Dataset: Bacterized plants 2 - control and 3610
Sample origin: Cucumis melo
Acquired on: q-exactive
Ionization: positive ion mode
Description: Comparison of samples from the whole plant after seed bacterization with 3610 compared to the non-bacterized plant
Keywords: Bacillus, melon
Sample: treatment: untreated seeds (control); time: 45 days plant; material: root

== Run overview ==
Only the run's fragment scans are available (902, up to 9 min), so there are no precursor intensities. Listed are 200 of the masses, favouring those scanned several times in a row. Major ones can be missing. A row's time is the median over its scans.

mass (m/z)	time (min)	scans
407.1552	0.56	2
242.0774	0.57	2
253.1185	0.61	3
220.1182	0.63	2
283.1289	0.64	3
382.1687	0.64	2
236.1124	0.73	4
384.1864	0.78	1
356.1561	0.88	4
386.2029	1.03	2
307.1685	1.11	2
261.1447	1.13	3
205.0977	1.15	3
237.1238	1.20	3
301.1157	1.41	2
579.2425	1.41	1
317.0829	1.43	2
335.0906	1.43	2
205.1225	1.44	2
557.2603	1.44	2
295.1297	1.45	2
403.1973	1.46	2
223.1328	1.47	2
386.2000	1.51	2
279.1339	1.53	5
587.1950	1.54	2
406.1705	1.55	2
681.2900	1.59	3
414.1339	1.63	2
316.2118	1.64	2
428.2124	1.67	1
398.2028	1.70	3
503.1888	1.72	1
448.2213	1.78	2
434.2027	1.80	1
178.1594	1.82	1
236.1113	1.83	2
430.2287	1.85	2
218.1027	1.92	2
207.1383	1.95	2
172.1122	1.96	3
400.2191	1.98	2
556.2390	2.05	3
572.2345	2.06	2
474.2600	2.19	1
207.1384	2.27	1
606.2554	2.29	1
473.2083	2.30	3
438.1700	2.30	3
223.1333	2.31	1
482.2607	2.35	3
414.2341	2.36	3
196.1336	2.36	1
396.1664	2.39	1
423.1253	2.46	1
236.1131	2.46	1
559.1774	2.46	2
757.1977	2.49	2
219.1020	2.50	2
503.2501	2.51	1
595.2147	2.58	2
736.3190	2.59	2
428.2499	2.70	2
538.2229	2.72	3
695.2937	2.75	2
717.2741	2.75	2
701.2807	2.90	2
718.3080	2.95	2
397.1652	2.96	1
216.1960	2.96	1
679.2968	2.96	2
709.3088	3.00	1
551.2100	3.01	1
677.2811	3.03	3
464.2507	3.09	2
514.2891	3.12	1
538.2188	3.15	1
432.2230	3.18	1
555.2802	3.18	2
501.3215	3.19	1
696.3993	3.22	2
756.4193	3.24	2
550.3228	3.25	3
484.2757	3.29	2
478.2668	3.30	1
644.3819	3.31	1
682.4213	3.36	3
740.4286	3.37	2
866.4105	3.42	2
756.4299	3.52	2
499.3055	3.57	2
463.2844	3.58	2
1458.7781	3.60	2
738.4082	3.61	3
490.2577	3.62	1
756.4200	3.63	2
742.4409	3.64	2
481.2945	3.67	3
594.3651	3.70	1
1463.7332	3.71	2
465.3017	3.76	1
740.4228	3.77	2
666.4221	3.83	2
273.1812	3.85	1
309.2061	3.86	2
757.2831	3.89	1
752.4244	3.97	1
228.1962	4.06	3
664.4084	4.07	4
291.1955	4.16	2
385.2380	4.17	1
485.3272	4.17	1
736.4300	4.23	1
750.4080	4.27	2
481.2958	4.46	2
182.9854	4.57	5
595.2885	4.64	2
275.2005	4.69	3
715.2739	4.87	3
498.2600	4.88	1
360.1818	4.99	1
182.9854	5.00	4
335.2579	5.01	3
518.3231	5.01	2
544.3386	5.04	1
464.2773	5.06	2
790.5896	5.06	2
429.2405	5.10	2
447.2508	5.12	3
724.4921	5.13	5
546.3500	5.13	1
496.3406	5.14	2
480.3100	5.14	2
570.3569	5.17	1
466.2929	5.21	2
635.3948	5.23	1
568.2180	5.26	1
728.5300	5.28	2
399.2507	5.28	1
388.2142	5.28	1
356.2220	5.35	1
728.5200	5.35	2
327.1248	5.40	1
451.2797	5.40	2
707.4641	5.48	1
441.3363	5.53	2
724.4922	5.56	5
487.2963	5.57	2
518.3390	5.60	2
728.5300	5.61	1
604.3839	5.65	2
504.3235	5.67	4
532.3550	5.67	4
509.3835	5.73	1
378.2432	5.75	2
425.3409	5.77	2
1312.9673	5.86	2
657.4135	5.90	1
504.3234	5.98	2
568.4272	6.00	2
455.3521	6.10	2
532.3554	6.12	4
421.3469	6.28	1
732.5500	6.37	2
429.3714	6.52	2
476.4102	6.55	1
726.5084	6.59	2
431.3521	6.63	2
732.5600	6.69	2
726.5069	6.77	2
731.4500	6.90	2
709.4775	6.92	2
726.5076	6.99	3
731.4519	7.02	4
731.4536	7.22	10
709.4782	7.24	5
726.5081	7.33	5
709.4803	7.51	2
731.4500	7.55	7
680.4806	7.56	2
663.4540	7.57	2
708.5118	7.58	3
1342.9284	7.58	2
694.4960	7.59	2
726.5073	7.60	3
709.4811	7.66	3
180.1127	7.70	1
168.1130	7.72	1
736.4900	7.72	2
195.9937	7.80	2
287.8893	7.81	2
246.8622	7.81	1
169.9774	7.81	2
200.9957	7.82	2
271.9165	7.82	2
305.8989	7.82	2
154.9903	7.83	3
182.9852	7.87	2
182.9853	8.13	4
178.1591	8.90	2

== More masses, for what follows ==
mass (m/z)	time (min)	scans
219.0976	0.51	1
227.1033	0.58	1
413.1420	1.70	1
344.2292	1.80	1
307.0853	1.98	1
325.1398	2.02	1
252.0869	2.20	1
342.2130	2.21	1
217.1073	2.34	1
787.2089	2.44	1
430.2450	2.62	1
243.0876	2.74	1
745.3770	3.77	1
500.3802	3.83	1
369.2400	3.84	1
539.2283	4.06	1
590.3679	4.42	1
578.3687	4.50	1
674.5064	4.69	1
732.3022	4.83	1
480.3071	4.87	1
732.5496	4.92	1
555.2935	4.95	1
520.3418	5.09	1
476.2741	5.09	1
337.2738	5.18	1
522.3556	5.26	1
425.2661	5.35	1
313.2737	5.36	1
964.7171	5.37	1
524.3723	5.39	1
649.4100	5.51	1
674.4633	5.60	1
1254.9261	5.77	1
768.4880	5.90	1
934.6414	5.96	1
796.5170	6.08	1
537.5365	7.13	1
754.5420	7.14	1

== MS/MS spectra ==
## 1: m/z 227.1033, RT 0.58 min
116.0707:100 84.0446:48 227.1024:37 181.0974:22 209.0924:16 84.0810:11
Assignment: The precursor loses H2O (water) to 209.0924, CH2O2 (formic acid (or H2O + CO)) to 181.0974. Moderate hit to PyroGlu-Pro, O=C1CCC(C(=O)N2CCCC2C(=O)O)N1; C10H14N2O4 as [M+H]+. The formula is firmer than the structure.

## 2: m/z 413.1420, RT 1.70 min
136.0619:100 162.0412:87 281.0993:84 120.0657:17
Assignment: Level 2: N6-Threonylcarbamoyladenosine | C15H20N6O8 | [M+H]+ | CC(O)C(NC(=O)Nc1ncnc2c1ncn2C1OC(CO)C(O)C1O)C(=O)O

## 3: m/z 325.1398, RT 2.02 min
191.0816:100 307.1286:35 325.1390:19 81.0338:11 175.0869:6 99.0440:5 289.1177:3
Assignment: Fragments: 307.1286 C15H19N2O5+, 191.0816 C10H11N2O2+. [M+H]+ of C15H20N2O6, probably Quinoxalinedione + 2Methyl +, Cc1cc2[nH]c(=O)c(=O)n(CC(O)C(O)C(O)CO)c2cc1C. Confidence 0.84. Likely class: Diazanaphthalenes.
Candidates for C15H20N2O6 [M+H]+, with the chance of each:
Quinoxalinedione + 2Methyl +, Cc1cc2[nH]c(=O)c(=O)n(CC(O)C(O)C(O)CO)c2cc1C (0.84)
something else (0.16)

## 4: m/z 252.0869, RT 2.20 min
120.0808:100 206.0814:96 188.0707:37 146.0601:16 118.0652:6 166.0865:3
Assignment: Assigned ions: 206.0814 C11H12NO3+, 188.0707 C11H10NO2+, 146.0601 C9H8NO+, 120.0808 C8H10N+, 118.0652 C8H8N+. [M+H]+ of C12H13NO5, probably n-carboxyacetyl-d-phenylalanine, O=C(O)CC(=O)NC(Cc1ccccc1)C(=O)O. Confidence 0.75. Likely class: Carboxylic acids and derivatives.
Candidates for C12H13NO5 [M+H]+, with the chance of each:
n-carboxyacetyl-d-phenylalanine, O=C(O)CC(=O)NC(Cc1ccccc1)C(=O)O (0.75)
something else (0.25)

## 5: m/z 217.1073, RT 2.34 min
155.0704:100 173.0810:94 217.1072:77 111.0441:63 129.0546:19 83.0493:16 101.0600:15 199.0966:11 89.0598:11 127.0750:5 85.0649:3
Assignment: Tentatively Lactone G (AA-DEG), O=C1CCCCC(=O)OCCOCCO1 (C10H16O5, [M+H]+). Confidence 0.62.
Candidates for C10H16O5 [M+H]+, with the chance of each:
Lactone G (AA-DEG), O=C1CCCCC(=O)OCCOCCO1 (0.62)
something else (0.38)

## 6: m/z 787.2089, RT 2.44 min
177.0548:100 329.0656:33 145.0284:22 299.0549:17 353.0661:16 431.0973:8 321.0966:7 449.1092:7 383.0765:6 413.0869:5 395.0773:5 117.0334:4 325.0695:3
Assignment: Assigned product ions: 329.0656 C17H13O7+, 177.0548 C10H9O3+. COc1cc(C=CC(=O)OCC2OC(OC3C(c4c(O)cc5oc(-c6ccc(O)c(O)c6)cc(=O)c5c4O)OC(CO)C(O)C3O)C(O)C(O)C2O)ccc1O or a close isomer (C37H38O19, [M+H]+). Confidence 0.99. Likely class: Flavonoids.
Candidates for C37H38O19 [M+H]+, with the chance of each:
COc1cc(C=CC(=O)OCC2OC(OC3C(c4c(O)cc5oc(-c6ccc(O)c(O)c6)cc(=O)c5c4O)OC(CO)C(O)C3O)C(O)C(O)C2O)ccc1O (0.19)
7-O-(6-feruoylglucosyl)isoorientin, COc1cc(C=CC(=O)OCC2OC(Oc3cc4oc(-c5ccc(O)c(O)c5)cc(=O)c4c(O)c3C3OC(CO)C(O)C(O)C3O)C(O)C(O)C2O)ccc1O (0.08)
something else (0.73)

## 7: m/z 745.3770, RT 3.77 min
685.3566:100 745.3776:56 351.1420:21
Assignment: Likely Arvenin II, CC(=O)OC(C)(C)CCC(=O)C(C)(O)C1C(O)CC2(C)C3CC=C4C(CC(OC5OC(CO)C(O)C(O)C5O)C(=O)C4(C)C)C3(C)C(=O)CC12C or a close isomer (C38H58O13, [M+Na]+). Confidence 0.79. Likely class: Steroids and steroid derivatives.
Candidates for C38H58O13 [M+Na]+, with the chance of each:
Arvenin II, CC(=O)OC(C)(C)CCC(=O)C(C)(O)C1C(O)CC2(C)C3CC=C4C(CC(OC5OC(CO)C(O)C(O)C5O)C(=O)C4(C)C)C3(C)C(=O)CC12C (0.45)
something else (0.55)

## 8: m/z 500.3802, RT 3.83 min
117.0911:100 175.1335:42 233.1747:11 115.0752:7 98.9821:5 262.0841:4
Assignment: Peaks explained: 175.1335 C9H19O3+, 117.0911 C6H13O2+. [M+NH4]+ of C24H50O9, probably PPG (8), CC(O)COC(C)COC(C)COC(C)COC(C)COC(C)COC(C)COC(C)CO. Confidence 0.76.
Candidates for C24H50O9 [M+NH4]+, with the chance of each:
PPG (8), CC(O)COC(C)COC(C)COC(C)COC(C)COC(C)COC(C)COC(C)CO (0.76)
OCCCOCCCOCCCOCCCOCCCOCCCOCCCOCCCO (0.05)
CC(O)COC(C)COC(C)COC(C)COCC(C)OCC(C)OCC(C)OCC(C)O (0.04)
something else (0.15)

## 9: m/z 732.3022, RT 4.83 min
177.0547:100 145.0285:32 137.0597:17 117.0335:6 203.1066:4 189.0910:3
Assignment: Tentatively COc1cc(C=CC(=O)OCC(Cc2ccc(O)c(OC)c2)C(COC(=O)C=Cc2ccc(O)c(OC)c2)Cc2ccc(O)c(OC)c2)ccc1O (C40H42O12, [M+NH4]+). Confidence 0.65. Likely class: Dibenzylbutane lignans.
Candidates for C40H42O12 [M+NH4]+, with the chance of each:
COc1cc(C=CC(=O)OCC(Cc2ccc(O)c(OC)c2)C(COC(=O)C=Cc2ccc(O)c(OC)c2)Cc2ccc(O)c(OC)c2)ccc1O (0.65)
COc1ccc(C=CC(=O)OCC(Cc2ccc(O)c(OC)c2)C(COC(=O)C=Cc2ccc(O)c(OC)c2)Cc2ccc(O)c(OC)c2)cc1O (0.07)
something else (0.28)

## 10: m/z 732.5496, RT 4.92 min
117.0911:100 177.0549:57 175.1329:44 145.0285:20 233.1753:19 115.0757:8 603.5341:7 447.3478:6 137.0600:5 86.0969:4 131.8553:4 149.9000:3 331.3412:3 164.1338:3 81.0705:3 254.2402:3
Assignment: Tentatively PPG (12), CC(O)COC(C)COC(C)COC(C)COC(C)COC(C)COC(C)COC(C)COC(C)COC(C)COC(C)COC(C)CO (C36H74O13, [M+NH4]+). Confidence 0.67.
Candidates for C36H74O13 [M+NH4]+, with the chance of each:
PPG (12), CC(O)COC(C)COC(C)COC(C)COC(C)COC(C)COC(C)COC(C)COC(C)COC(C)COC(C)COC(C)CO (0.67)
something else (0.33)

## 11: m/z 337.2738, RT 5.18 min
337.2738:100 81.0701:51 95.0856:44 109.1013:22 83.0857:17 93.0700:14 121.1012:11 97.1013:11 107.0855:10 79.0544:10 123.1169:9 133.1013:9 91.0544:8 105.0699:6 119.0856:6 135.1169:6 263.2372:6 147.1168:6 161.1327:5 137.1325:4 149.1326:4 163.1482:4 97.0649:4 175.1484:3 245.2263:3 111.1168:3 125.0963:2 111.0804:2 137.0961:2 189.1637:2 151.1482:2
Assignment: Tentatively the lipid MG 18:2 (C21H38O4, [M+H-H2O]+). Confidence 0.58.

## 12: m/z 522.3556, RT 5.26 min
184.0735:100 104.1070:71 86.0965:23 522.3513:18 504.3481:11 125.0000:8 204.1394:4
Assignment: Fragment formulas: 504.3481 C26H51NO6P+, 184.0735 C5H15NO4P+, 104.1070 C5H14NO+, 86.0965 C5H12N+. LPC 18:1, C26H52NO7P, [M+H]+; lysophosphatidylcholine by its class-specific fragments.

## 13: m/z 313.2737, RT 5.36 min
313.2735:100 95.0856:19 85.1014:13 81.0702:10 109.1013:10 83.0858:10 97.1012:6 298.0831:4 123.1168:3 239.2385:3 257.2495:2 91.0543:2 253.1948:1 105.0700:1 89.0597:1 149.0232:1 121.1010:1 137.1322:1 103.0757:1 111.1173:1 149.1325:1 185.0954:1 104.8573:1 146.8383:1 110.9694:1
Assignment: Probably MG 16:0, C19H38O4, as [M+H-H2O]+. Confidence 0.71.

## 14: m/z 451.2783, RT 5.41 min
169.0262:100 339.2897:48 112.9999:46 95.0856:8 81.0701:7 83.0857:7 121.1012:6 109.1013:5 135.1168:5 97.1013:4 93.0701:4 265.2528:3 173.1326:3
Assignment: [M+H]+ of C22H43O7P; a weak lead is CCCCCCCCC=CCCCCCCCC(=O)OCC(O)COP(=O)(O)OC or something close to it. Confidence 0.62. Likely class: Glycerophospholipids.

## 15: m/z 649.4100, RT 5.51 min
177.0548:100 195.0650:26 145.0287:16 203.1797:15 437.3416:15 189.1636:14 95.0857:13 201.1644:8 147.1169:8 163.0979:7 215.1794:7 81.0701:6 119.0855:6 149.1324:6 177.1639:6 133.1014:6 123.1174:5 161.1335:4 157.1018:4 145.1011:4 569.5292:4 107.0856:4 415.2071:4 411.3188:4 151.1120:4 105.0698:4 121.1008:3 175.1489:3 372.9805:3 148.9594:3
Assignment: Fragment formulas: 195.0650 C10H11O4+, 177.0548 C10H9O3+, 145.0287 C9H5O2+. [M+H]+ of C40H56O7; a weak lead is Eucalyptolic acid, COc1cc(C=CC(=O)OC2C(O)CC3(C)C(CCC4(C)C3CC=C3C5CC(C)(C)CCC5(C(=O)O)CCC34C)C2(C)C)ccc1O or something close to it. Confidence 0.52.

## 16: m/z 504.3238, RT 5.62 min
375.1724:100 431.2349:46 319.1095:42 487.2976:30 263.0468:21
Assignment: Fragment formulas: 431.2349 C25H36O4P+, 375.1724 C21H28O4P+, 319.1095 C17H20O4P+. Tentatively CC(C)(C)c1cc2c(c(C(C)(C)C)c1)OP(=O)(O)Oc1c(cc(C(C)(C)C)cc1C(C)(C)C)C2 (C29H43O4P, [M+NH4]+). Confidence 0.63.
Candidates for C29H43O4P [M+NH4]+, with the chance of each:
CC(C)(C)c1cc2c(c(C(C)(C)C)c1)OP(=O)(O)Oc1c(cc(C(C)(C)C)cc1C(C)(C)C)C2 (0.63)
something else (0.37)

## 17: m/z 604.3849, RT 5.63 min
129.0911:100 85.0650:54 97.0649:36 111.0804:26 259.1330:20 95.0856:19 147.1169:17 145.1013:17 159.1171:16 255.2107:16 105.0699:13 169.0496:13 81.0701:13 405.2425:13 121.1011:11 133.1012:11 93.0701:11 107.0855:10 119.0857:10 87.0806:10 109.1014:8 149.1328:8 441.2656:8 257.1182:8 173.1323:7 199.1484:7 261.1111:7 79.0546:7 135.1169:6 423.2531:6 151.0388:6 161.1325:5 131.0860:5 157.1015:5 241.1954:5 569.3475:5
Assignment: Peaks explained: 129.0911 C7H13O2+, 111.0804 C7H11O+, 97.0649 C6H9O+, 85.0650 C5H9O+. Tentatively Tetronomycin, C=C1OC(=O)C(C(=O)C(C)C2C(C)CCCC2C=C(CO)C2OC(C=CCC3CCC(C(C)OC)O3)CCC2C)=C1O (C34H50O8, [M+NH4]+). Confidence 0.65.
Candidates for C34H50O8 [M+NH4]+, with the chance of each:
Tetronomycin, C=C1OC(=O)C(C(=O)C(C)C2C(C)CCCC2C=C(CO)C2OC(C=CCC3CCC(C(C)OC)O3)CCC2C)=C1O (0.65)
something else (0.35)

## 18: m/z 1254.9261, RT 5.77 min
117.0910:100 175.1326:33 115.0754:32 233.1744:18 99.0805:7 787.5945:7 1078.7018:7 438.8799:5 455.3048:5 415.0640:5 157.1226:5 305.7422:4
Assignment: Assigned ions: 175.1326 C9H19O3+, 117.0910 C6H13O2+. [M+NH4]+ of C63H128O22, probably CC(O)COC(C)COC(C)COC(C)COC(C)COC(C)COC(C)COC(C)COC(C)COC(C)COC(C)COC(C)COC(C)COC(C)COC(C)COC(C)COC(C)COC(C)COC(C)COC(C)COC(C)CO. Confidence 0.72.
Candidates for C63H128O22 [M+NH4]+, with the chance of each:
CC(O)COC(C)COC(C)COC(C)COC(C)COC(C)COC(C)COC(C)COC(C)COC(C)COC(C)COC(C)COC(C)COC(C)COC(C)COC(C)COC(C)COC(C)COC(C)COC(C)COC(C)CO (0.72)
something else (0.28)

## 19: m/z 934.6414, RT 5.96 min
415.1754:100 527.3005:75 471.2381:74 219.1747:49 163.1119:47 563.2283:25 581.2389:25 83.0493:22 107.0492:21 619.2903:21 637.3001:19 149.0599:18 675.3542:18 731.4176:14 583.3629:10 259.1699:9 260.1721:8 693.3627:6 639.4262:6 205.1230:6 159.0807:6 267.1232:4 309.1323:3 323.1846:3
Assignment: [M+NH4]+ of C56H84O10, probably CC(C)(C)c1cc(CCC(=O)OCC(CO)(COC(=O)CCc2cc(C(C)(C)C)c(O)c(C(C)(C)C)c2)COC(=O)CCc2cc(C(C)(C)C)c(O)c(C(C)(C)C)c2)cc(C(C)(C)C)c1O. Confidence 0.74.
Candidates for C56H84O10 [M+NH4]+, with the chance of each:
CC(C)(C)c1cc(CCC(=O)OCC(CO)(COC(=O)CCc2cc(C(C)(C)C)c(O)c(C(C)(C)C)c2)COC(=O)CCc2cc(C(C)(C)C)c(O)c(C(C)(C)C)c2)cc(C(C)(C)C)c1O (0.74)
something else (0.26)

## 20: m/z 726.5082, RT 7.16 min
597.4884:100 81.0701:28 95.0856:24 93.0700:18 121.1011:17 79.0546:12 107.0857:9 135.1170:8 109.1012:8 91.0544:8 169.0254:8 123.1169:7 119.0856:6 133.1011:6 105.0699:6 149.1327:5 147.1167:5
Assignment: [M+NH4]+ of C40H69O8P; a weak lead is CCC=CCC=CCC=CCCCCCCCC(=O)OC(COC(=O)CCCCCCCC=CCC=CCCCCC)COP(=O)(O)OC or something close to it. Confidence 0.66. Likely class: Glycerophospholipids.

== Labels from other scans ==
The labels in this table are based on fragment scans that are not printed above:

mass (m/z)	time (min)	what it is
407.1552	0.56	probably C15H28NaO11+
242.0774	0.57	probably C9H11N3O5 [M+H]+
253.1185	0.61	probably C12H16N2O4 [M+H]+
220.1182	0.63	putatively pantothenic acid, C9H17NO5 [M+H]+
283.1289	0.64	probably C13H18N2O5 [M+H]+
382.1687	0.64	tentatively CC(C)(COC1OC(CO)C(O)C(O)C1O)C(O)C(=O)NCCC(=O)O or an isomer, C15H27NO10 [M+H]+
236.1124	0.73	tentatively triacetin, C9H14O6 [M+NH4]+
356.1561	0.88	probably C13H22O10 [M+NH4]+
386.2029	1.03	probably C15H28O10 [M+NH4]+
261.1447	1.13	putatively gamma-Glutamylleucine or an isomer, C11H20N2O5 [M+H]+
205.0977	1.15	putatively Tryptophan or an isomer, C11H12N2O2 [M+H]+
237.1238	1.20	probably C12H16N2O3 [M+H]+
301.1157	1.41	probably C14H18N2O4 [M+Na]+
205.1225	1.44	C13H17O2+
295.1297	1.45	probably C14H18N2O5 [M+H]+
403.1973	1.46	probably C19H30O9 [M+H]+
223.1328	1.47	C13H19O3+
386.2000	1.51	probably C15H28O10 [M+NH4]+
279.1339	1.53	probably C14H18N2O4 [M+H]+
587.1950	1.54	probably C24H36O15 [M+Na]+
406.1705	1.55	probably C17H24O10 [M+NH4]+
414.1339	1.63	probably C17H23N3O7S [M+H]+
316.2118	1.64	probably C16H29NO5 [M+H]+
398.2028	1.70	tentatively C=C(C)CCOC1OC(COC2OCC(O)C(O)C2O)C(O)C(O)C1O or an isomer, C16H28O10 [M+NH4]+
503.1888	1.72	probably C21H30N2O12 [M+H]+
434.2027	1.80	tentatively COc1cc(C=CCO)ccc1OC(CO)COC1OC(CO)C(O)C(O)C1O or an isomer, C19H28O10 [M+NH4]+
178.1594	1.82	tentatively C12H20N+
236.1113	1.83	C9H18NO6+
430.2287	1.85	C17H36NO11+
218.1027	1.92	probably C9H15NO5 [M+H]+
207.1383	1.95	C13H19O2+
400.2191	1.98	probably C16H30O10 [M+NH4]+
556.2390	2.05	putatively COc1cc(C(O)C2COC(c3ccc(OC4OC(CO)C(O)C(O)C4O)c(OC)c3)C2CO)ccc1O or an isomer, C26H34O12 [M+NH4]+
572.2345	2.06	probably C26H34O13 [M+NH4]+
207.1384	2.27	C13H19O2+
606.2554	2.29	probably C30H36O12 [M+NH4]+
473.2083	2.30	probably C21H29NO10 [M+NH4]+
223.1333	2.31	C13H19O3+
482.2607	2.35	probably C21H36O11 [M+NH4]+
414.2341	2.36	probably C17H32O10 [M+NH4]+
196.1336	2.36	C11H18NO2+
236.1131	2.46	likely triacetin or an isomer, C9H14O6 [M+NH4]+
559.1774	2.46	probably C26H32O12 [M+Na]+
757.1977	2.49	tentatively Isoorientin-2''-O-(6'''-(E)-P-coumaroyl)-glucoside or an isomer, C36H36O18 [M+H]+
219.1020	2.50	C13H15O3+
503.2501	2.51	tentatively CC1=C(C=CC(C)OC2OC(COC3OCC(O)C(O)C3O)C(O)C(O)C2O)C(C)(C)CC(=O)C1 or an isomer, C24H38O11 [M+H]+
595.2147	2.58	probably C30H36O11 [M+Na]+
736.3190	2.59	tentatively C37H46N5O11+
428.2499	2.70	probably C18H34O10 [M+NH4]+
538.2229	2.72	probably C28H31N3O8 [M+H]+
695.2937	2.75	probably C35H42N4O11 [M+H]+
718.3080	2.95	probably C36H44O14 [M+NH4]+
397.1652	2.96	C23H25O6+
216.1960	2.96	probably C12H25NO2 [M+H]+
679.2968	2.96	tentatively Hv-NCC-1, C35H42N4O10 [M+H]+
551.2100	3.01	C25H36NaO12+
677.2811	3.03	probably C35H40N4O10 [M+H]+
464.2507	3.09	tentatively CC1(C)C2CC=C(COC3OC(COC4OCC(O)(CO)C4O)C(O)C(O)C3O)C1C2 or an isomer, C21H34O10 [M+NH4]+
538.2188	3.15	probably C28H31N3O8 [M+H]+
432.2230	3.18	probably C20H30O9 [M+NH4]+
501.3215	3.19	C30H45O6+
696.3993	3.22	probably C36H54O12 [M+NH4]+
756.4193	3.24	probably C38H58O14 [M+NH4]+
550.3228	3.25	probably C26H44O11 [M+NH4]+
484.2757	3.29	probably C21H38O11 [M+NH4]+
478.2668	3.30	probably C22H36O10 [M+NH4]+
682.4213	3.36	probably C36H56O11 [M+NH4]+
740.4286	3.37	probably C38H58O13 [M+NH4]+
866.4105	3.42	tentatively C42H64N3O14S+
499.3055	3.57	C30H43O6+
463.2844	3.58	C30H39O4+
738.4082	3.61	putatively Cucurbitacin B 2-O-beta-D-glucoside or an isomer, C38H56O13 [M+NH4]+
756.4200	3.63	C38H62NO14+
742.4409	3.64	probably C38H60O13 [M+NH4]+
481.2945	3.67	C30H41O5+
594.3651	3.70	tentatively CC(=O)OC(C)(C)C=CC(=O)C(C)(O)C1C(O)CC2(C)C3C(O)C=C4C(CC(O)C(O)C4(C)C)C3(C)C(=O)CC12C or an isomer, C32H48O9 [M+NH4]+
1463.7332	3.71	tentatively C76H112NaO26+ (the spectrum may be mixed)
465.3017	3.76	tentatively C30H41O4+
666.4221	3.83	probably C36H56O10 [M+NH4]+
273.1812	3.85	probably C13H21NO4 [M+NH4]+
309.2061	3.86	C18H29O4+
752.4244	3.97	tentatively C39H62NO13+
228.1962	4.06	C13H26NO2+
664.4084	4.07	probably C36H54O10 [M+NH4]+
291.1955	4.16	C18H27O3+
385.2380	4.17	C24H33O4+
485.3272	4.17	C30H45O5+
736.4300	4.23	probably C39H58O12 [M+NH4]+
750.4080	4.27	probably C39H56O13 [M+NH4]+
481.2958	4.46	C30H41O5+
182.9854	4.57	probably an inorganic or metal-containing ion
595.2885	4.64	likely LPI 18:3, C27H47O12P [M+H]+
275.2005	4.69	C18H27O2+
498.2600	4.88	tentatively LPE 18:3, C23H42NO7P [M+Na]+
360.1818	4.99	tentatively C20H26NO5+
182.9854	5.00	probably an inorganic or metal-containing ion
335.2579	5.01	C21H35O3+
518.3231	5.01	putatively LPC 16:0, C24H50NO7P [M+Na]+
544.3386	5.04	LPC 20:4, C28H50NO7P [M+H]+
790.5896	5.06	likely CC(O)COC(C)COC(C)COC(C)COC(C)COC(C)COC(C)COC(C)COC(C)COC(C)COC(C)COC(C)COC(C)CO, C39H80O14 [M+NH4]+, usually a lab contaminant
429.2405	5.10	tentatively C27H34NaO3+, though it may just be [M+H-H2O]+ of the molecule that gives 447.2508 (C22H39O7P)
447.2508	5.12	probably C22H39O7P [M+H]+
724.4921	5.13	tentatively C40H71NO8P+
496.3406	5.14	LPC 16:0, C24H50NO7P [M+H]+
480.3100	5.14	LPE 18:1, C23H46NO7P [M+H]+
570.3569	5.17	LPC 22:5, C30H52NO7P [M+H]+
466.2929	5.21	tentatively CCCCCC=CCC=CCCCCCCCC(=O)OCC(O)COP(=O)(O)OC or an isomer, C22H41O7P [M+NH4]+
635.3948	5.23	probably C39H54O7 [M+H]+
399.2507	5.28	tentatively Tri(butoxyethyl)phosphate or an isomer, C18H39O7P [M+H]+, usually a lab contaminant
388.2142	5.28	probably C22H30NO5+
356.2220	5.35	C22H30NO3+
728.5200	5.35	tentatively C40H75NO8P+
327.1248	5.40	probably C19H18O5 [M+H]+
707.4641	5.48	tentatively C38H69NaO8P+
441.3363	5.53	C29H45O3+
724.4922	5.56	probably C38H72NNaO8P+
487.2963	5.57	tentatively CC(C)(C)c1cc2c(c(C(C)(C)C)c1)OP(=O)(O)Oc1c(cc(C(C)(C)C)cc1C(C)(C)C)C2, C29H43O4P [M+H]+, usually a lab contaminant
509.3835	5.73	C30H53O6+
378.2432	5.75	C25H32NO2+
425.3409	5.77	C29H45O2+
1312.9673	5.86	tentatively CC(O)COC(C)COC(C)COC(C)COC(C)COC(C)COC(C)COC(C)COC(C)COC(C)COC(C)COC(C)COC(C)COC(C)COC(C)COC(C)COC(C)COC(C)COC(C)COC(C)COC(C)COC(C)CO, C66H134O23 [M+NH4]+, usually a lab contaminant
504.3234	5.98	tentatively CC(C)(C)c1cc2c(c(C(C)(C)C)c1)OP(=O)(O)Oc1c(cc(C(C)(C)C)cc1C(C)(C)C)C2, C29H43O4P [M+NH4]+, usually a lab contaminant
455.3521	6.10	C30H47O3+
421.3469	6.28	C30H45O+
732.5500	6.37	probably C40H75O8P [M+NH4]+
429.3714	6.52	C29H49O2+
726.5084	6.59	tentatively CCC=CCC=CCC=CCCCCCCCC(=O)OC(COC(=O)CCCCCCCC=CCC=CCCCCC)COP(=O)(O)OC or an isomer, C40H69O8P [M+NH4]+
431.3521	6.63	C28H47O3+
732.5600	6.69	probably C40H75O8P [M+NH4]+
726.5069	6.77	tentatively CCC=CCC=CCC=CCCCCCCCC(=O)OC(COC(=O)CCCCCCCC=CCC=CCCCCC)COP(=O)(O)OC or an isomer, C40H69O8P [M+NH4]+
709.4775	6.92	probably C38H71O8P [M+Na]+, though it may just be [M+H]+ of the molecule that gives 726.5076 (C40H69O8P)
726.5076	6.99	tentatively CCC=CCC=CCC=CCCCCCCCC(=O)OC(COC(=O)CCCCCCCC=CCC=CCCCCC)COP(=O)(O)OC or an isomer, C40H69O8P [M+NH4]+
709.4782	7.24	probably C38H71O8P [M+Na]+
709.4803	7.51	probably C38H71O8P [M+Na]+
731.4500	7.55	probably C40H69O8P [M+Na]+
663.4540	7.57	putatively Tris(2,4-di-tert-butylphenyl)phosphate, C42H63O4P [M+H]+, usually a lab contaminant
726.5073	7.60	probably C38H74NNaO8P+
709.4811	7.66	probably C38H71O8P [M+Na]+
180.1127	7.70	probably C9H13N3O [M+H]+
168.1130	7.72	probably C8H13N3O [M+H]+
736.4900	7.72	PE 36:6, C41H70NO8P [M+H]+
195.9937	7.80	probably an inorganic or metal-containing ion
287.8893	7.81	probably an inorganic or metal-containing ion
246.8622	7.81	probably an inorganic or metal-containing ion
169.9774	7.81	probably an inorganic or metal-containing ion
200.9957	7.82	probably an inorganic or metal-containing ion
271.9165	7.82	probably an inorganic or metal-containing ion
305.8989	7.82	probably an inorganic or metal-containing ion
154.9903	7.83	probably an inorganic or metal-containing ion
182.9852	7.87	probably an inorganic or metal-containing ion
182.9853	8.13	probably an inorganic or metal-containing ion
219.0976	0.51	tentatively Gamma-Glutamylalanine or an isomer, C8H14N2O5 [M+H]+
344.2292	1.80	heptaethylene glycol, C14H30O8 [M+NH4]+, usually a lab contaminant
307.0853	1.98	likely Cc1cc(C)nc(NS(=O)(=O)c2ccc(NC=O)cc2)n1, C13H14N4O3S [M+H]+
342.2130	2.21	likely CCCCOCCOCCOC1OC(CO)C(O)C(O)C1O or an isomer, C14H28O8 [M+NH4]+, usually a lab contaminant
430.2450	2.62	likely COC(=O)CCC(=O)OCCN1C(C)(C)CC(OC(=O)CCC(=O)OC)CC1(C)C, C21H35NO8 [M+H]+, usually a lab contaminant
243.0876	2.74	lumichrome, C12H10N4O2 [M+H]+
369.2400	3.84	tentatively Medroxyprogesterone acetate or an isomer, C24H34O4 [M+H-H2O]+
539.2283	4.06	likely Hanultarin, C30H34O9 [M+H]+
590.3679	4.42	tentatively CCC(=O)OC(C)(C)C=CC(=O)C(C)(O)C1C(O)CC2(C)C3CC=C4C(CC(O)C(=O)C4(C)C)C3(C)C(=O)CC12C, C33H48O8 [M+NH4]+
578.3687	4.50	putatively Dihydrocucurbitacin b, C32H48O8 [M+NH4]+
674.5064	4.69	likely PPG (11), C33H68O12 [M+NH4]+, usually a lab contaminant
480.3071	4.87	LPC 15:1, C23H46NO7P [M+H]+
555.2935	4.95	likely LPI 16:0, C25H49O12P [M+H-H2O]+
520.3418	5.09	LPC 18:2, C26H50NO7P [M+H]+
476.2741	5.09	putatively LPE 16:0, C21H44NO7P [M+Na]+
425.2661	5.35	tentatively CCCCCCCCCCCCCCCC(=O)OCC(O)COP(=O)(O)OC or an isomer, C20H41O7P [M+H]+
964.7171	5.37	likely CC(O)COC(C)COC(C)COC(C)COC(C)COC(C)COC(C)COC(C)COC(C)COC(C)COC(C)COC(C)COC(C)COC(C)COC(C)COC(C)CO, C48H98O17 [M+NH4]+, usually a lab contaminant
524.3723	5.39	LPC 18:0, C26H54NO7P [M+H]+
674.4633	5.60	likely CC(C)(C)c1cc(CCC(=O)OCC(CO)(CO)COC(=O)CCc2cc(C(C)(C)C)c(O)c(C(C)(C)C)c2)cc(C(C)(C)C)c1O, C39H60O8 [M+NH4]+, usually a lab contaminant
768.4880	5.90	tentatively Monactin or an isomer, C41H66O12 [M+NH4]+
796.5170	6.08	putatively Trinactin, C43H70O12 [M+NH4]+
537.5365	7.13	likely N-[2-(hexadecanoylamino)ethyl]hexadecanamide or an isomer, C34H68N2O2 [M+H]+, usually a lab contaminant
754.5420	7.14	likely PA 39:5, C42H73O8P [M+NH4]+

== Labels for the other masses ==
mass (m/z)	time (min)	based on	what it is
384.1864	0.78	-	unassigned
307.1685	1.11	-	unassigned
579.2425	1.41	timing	probably [2M+Na]+ of the molecule that gives 301.1157 (C14H18N2O4)
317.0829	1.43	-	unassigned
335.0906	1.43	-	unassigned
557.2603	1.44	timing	probably [2M+H]+ of the molecule that gives 279.1339 (C14H18N2O4)
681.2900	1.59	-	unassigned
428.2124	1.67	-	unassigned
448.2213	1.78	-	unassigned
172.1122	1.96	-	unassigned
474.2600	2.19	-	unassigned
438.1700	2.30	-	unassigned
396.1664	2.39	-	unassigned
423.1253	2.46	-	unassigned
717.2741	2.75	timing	probably [M+Na]+ of the molecule that gives 695.2937 (C35H42N4O11)
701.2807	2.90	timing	probably [M+Na]+ of the molecule that gives 679.2968 (tentatively Hv-NCC-1)
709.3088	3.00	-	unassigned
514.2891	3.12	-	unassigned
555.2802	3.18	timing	probably [M+Na]+ of the molecule that gives 550.3228 (C26H44O11)
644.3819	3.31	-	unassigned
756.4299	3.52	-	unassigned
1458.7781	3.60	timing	probably [2M+NH4]+ of the molecule that gives 738.4082 (putatively Cucurbitacin B 2-O-beta-D-glucoside or an isomer)
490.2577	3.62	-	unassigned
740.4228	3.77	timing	probably [M+NH4]+ of the molecule that gives 745.3770 (likely Arvenin II or an isomer)
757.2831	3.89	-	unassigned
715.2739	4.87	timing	probably [M+H]+ of the molecule that gives 732.3022 (C40H42O12)
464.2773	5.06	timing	probably [M+NH4]+ of the molecule that gives 447.2508 (C22H39O7P)
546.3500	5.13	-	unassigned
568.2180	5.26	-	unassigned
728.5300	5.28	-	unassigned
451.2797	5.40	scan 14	tentatively CCCCCCCCC=CCCCCCCCC(=O)OCC(O)COP(=O)(O)OC or an isomer, C22H43O7P [M+H]+
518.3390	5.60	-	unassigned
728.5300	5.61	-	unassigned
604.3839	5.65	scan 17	tentatively Tetronomycin, C34H50O8 [M+NH4]+
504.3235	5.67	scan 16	tentatively CC(C)(C)c1cc2c(c(C(C)(C)C)c1)OP(=O)(O)Oc1c(cc(C(C)(C)C)cc1C(C)(C)C)C2, C29H43O4P [M+NH4]+, usually a lab contaminant
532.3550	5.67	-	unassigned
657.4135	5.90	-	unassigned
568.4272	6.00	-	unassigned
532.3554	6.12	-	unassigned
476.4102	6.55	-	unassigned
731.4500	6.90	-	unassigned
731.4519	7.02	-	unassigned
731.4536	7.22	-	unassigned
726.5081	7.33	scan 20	tentatively CCC=CCC=CCC=CCCCCCCCC(=O)OC(COC(=O)CCCCCCCC=CCC=CCCCCC)COP(=O)(O)OC or an isomer, C40H69O8P [M+NH4]+
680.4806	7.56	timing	probably [M+NH4]+ of the molecule that gives 663.4540 (putatively Tris(2,4-di-tert-butylphenyl)phosphate), usually a lab contaminant
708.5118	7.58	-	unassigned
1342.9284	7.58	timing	probably [2M+NH4]+ of the molecule that gives 663.4540 (putatively Tris(2,4-di-tert-butylphenyl)phosphate), usually a lab contaminant
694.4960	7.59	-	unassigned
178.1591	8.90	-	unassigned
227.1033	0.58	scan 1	tentatively PyroGlu-Pro or an isomer, C10H14N2O4 [M+H]+
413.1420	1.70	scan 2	putatively N6-Threonylcarbamoyladenosine, C15H20N6O8 [M+H]+
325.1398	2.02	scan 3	likely Quinoxalinedione + 2Methyl +, C15H20N2O6 [M+H]+
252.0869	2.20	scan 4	likely n-carboxyacetyl-d-phenylalanine, C12H13NO5 [M+H]+
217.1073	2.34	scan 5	tentatively Lactone G (AA-DEG), C10H16O5 [M+H]+, usually a lab contaminant
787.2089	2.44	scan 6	COc1cc(C=CC(=O)OCC2OC(OC3C(c4c(O)cc5oc(-c6ccc(O)c(O)c6)cc(=O)c5c4O)OC(CO)C(O)C3O)C(O)C(O)C2O)ccc1O or an isomer, C37H38O19 [M+H]+
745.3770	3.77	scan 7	likely Arvenin II or an isomer, C38H58O13 [M+Na]+
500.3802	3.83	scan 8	likely PPG (8), C24H50O9 [M+NH4]+, usually a lab contaminant
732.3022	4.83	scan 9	tentatively COc1cc(C=CC(=O)OCC(Cc2ccc(O)c(OC)c2)C(COC(=O)C=Cc2ccc(O)c(OC)c2)Cc2ccc(O)c(OC)c2)ccc1O, C40H42O12 [M+NH4]+
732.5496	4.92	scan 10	tentatively PPG (12), C36H74O13 [M+NH4]+, usually a lab contaminant
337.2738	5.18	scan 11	tentatively MG 18:2, C21H38O4 [M+H-H2O]+
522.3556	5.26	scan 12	LPC 18:1, C26H52NO7P [M+H]+
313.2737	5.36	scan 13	likely MG 16:0, C19H38O4 [M+H-H2O]+
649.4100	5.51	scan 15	tentatively Eucalyptolic acid or an isomer, C40H56O7 [M+H]+
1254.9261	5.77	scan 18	likely CC(O)COC(C)COC(C)COC(C)COC(C)COC(C)COC(C)COC(C)COC(C)COC(C)COC(C)COC(C)COC(C)COC(C)COC(C)COC(C)COC(C)COC(C)COC(C)COC(C)COC(C)CO, C63H128O22 [M+NH4]+, usually a lab contaminant
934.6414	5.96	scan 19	likely CC(C)(C)c1cc(CCC(=O)OCC(CO)(COC(=O)CCc2cc(C(C)(C)C)c(O)c(C(C)(C)C)c2)COC(=O)CCc2cc(C(C)(C)C)c(O)c(C(C)(C)C)c2)cc(C(C)(C)C)c1O, C56H84O10 [M+NH4]+, usually a lab contaminant

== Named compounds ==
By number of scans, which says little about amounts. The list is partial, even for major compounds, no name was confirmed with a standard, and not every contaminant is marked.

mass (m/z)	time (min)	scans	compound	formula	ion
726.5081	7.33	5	tentatively CCC=CCC=CCC=CCCCCCCCC(=O)OC(COC(=O)CCCCCCCC=CCC=CCCCCC)COP(=O)(O)OC or an isomer	C40H69O8P	[M+NH4]+
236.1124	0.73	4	tentatively triacetin	C9H14O6	[M+NH4]+
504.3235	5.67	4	tentatively CC(C)(C)c1cc2c(c(C(C)(C)C)c1)OP(=O)(O)Oc1c(cc(C(C)(C)C)cc1C(C)(C)C)C2, usually a lab contaminant	C29H43O4P	[M+NH4]+
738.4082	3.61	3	putatively Cucurbitacin B 2-O-beta-D-glucoside or an isomer	C38H56O13	[M+NH4]+
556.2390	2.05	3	putatively COc1cc(C(O)C2COC(c3ccc(OC4OC(CO)C(O)C(O)C4O)c(OC)c3)C2CO)ccc1O or an isomer	C26H34O12	[M+NH4]+
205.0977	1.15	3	putatively Tryptophan or an isomer	C11H12N2O2	[M+H]+
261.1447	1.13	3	putatively gamma-Glutamylleucine or an isomer	C11H20N2O5	[M+H]+
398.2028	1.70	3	tentatively C=C(C)CCOC1OC(COC2OCC(O)C(O)C2O)C(O)C(O)C1O or an isomer	C16H28O10	[M+NH4]+
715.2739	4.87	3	tentatively COc1cc(C=CC(=O)OCC(Cc2ccc(O)c(OC)c2)C(COC(=O)C=Cc2ccc(O)c(OC)c2)Cc2ccc(O)c(OC)c2)ccc1O	C40H42O12	probably [M+H]+
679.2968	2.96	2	tentatively Hv-NCC-1	C35H42N4O10	[M+H]+
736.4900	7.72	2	PE 36:6	C41H70NO8P	[M+H]+
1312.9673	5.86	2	tentatively CC(O)COC(C)COC(C)COC(C)COC(C)COC(C)COC(C)COC(C)COC(C)COC(C)COC(C)COC(C)COC(C)COC(C)COC(C)COC(C)COC(C)COC(C)COC(C)COC(C)COC(C)COC(C)CO, usually a lab contaminant	C66H134O23	[M+NH4]+
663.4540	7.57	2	putatively Tris(2,4-di-tert-butylphenyl)phosphate, usually a lab contaminant	C42H63O4P	[M+H]+
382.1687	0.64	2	tentatively CC(C)(COC1OC(CO)C(O)C(O)C1O)C(O)C(=O)NCCC(=O)O or an isomer	C15H27NO10	[M+H]+
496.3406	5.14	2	LPC 16:0	C24H50NO7P	[M+H]+
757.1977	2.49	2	tentatively Isoorientin-2''-O-(6'''-(E)-P-coumaroyl)-glucoside or an isomer	C36H36O18	[M+H]+
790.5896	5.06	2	likely CC(O)COC(C)COC(C)COC(C)COC(C)COC(C)COC(C)COC(C)COC(C)COC(C)COC(C)COC(C)COC(C)CO, usually a lab contaminant	C39H80O14	[M+NH4]+
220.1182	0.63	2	putatively pantothenic acid	C9H17NO5	[M+H]+
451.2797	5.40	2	tentatively CCCCCCCCC=CCCCCCCCC(=O)OCC(O)COP(=O)(O)OC or an isomer	C22H43O7P	[M+H]+
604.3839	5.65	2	tentatively Tetronomycin	C34H50O8	[M+NH4]+
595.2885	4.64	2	likely LPI 18:3	C27H47O12P	[M+H]+
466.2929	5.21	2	tentatively CCCCCC=CCC=CCCCCCCCC(=O)OCC(O)COP(=O)(O)OC or an isomer	C22H41O7P	[M+NH4]+
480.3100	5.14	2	LPE 18:1	C23H46NO7P	[M+H]+
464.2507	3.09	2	tentatively CC1(C)C2CC=C(COC3OC(COC4OCC(O)(CO)C4O)C(O)C(O)C3O)C1C2 or an isomer	C21H34O10	[M+NH4]+
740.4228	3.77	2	likely Arvenin II or an isomer	C38H58O13	probably [M+NH4]+
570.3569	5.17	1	LPC 22:5	C30H52NO7P	[M+H]+
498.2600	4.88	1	tentatively LPE 18:3	C23H42NO7P	[M+Na]+
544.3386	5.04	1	LPC 20:4	C28H50NO7P	[M+H]+
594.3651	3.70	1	tentatively CC(=O)OC(C)(C)C=CC(=O)C(C)(O)C1C(O)CC2(C)C3C(O)C=C4C(CC(O)C(O)C4(C)C)C3(C)C(=O)CC12C or an isomer	C32H48O9	[M+NH4]+
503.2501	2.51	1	tentatively CC1=C(C=CC(C)OC2OC(COC3OCC(O)C(O)C3O)C(O)C(O)C2O)C(C)(C)CC(=O)C1 or an isomer	C24H38O11	[M+H]+
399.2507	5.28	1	tentatively Tri(butoxyethyl)phosphate or an isomer, usually a lab contaminant	C18H39O7P	[M+H]+
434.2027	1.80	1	tentatively COc1cc(C=CCO)ccc1OC(CO)COC1OC(CO)C(O)C(O)C1O or an isomer	C19H28O10	[M+NH4]+
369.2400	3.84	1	tentatively Medroxyprogesterone acetate or an isomer	C24H34O4	[M+H-H2O]+
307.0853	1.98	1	likely Cc1cc(C)nc(NS(=O)(=O)c2ccc(NC=O)cc2)n1	C13H14N4O3S	[M+H]+
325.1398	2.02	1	likely Quinoxalinedione + 2Methyl +	C15H20N2O6	[M+H]+
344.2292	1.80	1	heptaethylene glycol, usually a lab contaminant	C14H30O8	[M+NH4]+
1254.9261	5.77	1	likely CC(O)COC(C)COC(C)COC(C)COC(C)COC(C)COC(C)COC(C)COC(C)COC(C)COC(C)COC(C)COC(C)COC(C)COC(C)COC(C)COC(C)COC(C)COC(C)COC(C)COC(C)CO, usually a lab contaminant	C63H128O22	[M+NH4]+
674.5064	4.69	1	likely PPG (11), usually a lab contaminant	C33H68O12	[M+NH4]+
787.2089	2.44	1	COc1cc(C=CC(=O)OCC2OC(OC3C(c4c(O)cc5oc(-c6ccc(O)c(O)c6)cc(=O)c5c4O)OC(CO)C(O)C3O)C(O)C(O)C2O)ccc1O or an isomer	C37H38O19	[M+H]+
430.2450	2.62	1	likely COC(=O)CCC(=O)OCCN1C(C)(C)CC(OC(=O)CCC(=O)OC)CC1(C)C, usually a lab contaminant	C21H35NO8	[M+H]+
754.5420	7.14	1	likely PA 39:5	C42H73O8P	[M+NH4]+
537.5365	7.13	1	likely N-[2-(hexadecanoylamino)ethyl]hexadecanamide or an isomer, usually a lab contaminant	C34H68N2O2	[M+H]+
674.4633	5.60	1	likely CC(C)(C)c1cc(CCC(=O)OCC(CO)(CO)COC(=O)CCc2cc(C(C)(C)C)c(O)c(C(C)(C)C)c2)cc(C(C)(C)C)c1O, usually a lab contaminant	C39H60O8	[M+NH4]+
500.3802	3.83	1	likely PPG (8), usually a lab contaminant	C24H50O9	[M+NH4]+
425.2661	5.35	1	tentatively CCCCCCCCCCCCCCCC(=O)OCC(O)COP(=O)(O)OC or an isomer	C20H41O7P	[M+H]+
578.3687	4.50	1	putatively Dihydrocucurbitacin b	C32H48O8	[M+NH4]+
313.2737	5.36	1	likely MG 16:0	C19H38O4	[M+H-H2O]+
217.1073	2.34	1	tentatively Lactone G (AA-DEG), usually a lab contaminant	C10H16O5	[M+H]+
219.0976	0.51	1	tentatively Gamma-Glutamylalanine or an isomer	C8H14N2O5	[M+H]+
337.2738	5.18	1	tentatively MG 18:2	C21H38O4	[M+H-H2O]+
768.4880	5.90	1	tentatively Monactin or an isomer	C41H66O12	[M+NH4]+
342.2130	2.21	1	likely CCCCOCCOCCOC1OC(CO)C(O)C(O)C1O or an isomer, usually a lab contaminant	C14H28O8	[M+NH4]+
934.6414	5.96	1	likely CC(C)(C)c1cc(CCC(=O)OCC(CO)(COC(=O)CCc2cc(C(C)(C)C)c(O)c(C(C)(C)C)c2)COC(=O)CCc2cc(C(C)(C)C)c(O)c(C(C)(C)C)c2)cc(C(C)(C)C)c1O, usually a lab contaminant	C56H84O10	[M+NH4]+
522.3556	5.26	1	LPC 18:1	C26H52NO7P	[M+H]+
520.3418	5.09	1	LPC 18:2	C26H50NO7P	[M+H]+
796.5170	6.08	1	putatively Trinactin	C43H70O12	[M+NH4]+
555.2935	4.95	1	likely LPI 16:0	C25H49O12P	[M+H-H2O]+
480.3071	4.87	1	LPC 15:1	C23H46NO7P	[M+H]+
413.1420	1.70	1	putatively N6-Threonylcarbamoyladenosine	C15H20N6O8	[M+H]+
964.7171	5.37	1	likely CC(O)COC(C)COC(C)COC(C)COC(C)COC(C)COC(C)COC(C)COC(C)COC(C)COC(C)COC(C)COC(C)COC(C)COC(C)COC(C)CO, usually a lab contaminant	C48H98O17	[M+NH4]+
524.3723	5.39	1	LPC 18:0	C26H54NO7P	[M+H]+
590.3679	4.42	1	tentatively CCC(=O)OC(C)(C)C=CC(=O)C(C)(O)C1C(O)CC2(C)C3CC=C4C(CC(O)C(=O)C4(C)C)C3(C)C(=O)CC12C	C33H48O8	[M+NH4]+
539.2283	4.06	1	likely Hanultarin	C30H34O9	[M+H]+
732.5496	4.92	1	tentatively PPG (12), usually a lab contaminant	C36H74O13	[M+NH4]+
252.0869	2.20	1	likely n-carboxyacetyl-d-phenylalanine	C12H13NO5	[M+H]+
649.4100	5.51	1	tentatively Eucalyptolic acid or an isomer	C40H56O7	[M+H]+
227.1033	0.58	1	tentatively PyroGlu-Pro or an isomer	C10H14N2O4	[M+H]+
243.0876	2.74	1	lumichrome	C12H10N4O2	[M+H]+
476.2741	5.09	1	putatively LPE 16:0	C21H44NO7P	[M+Na]+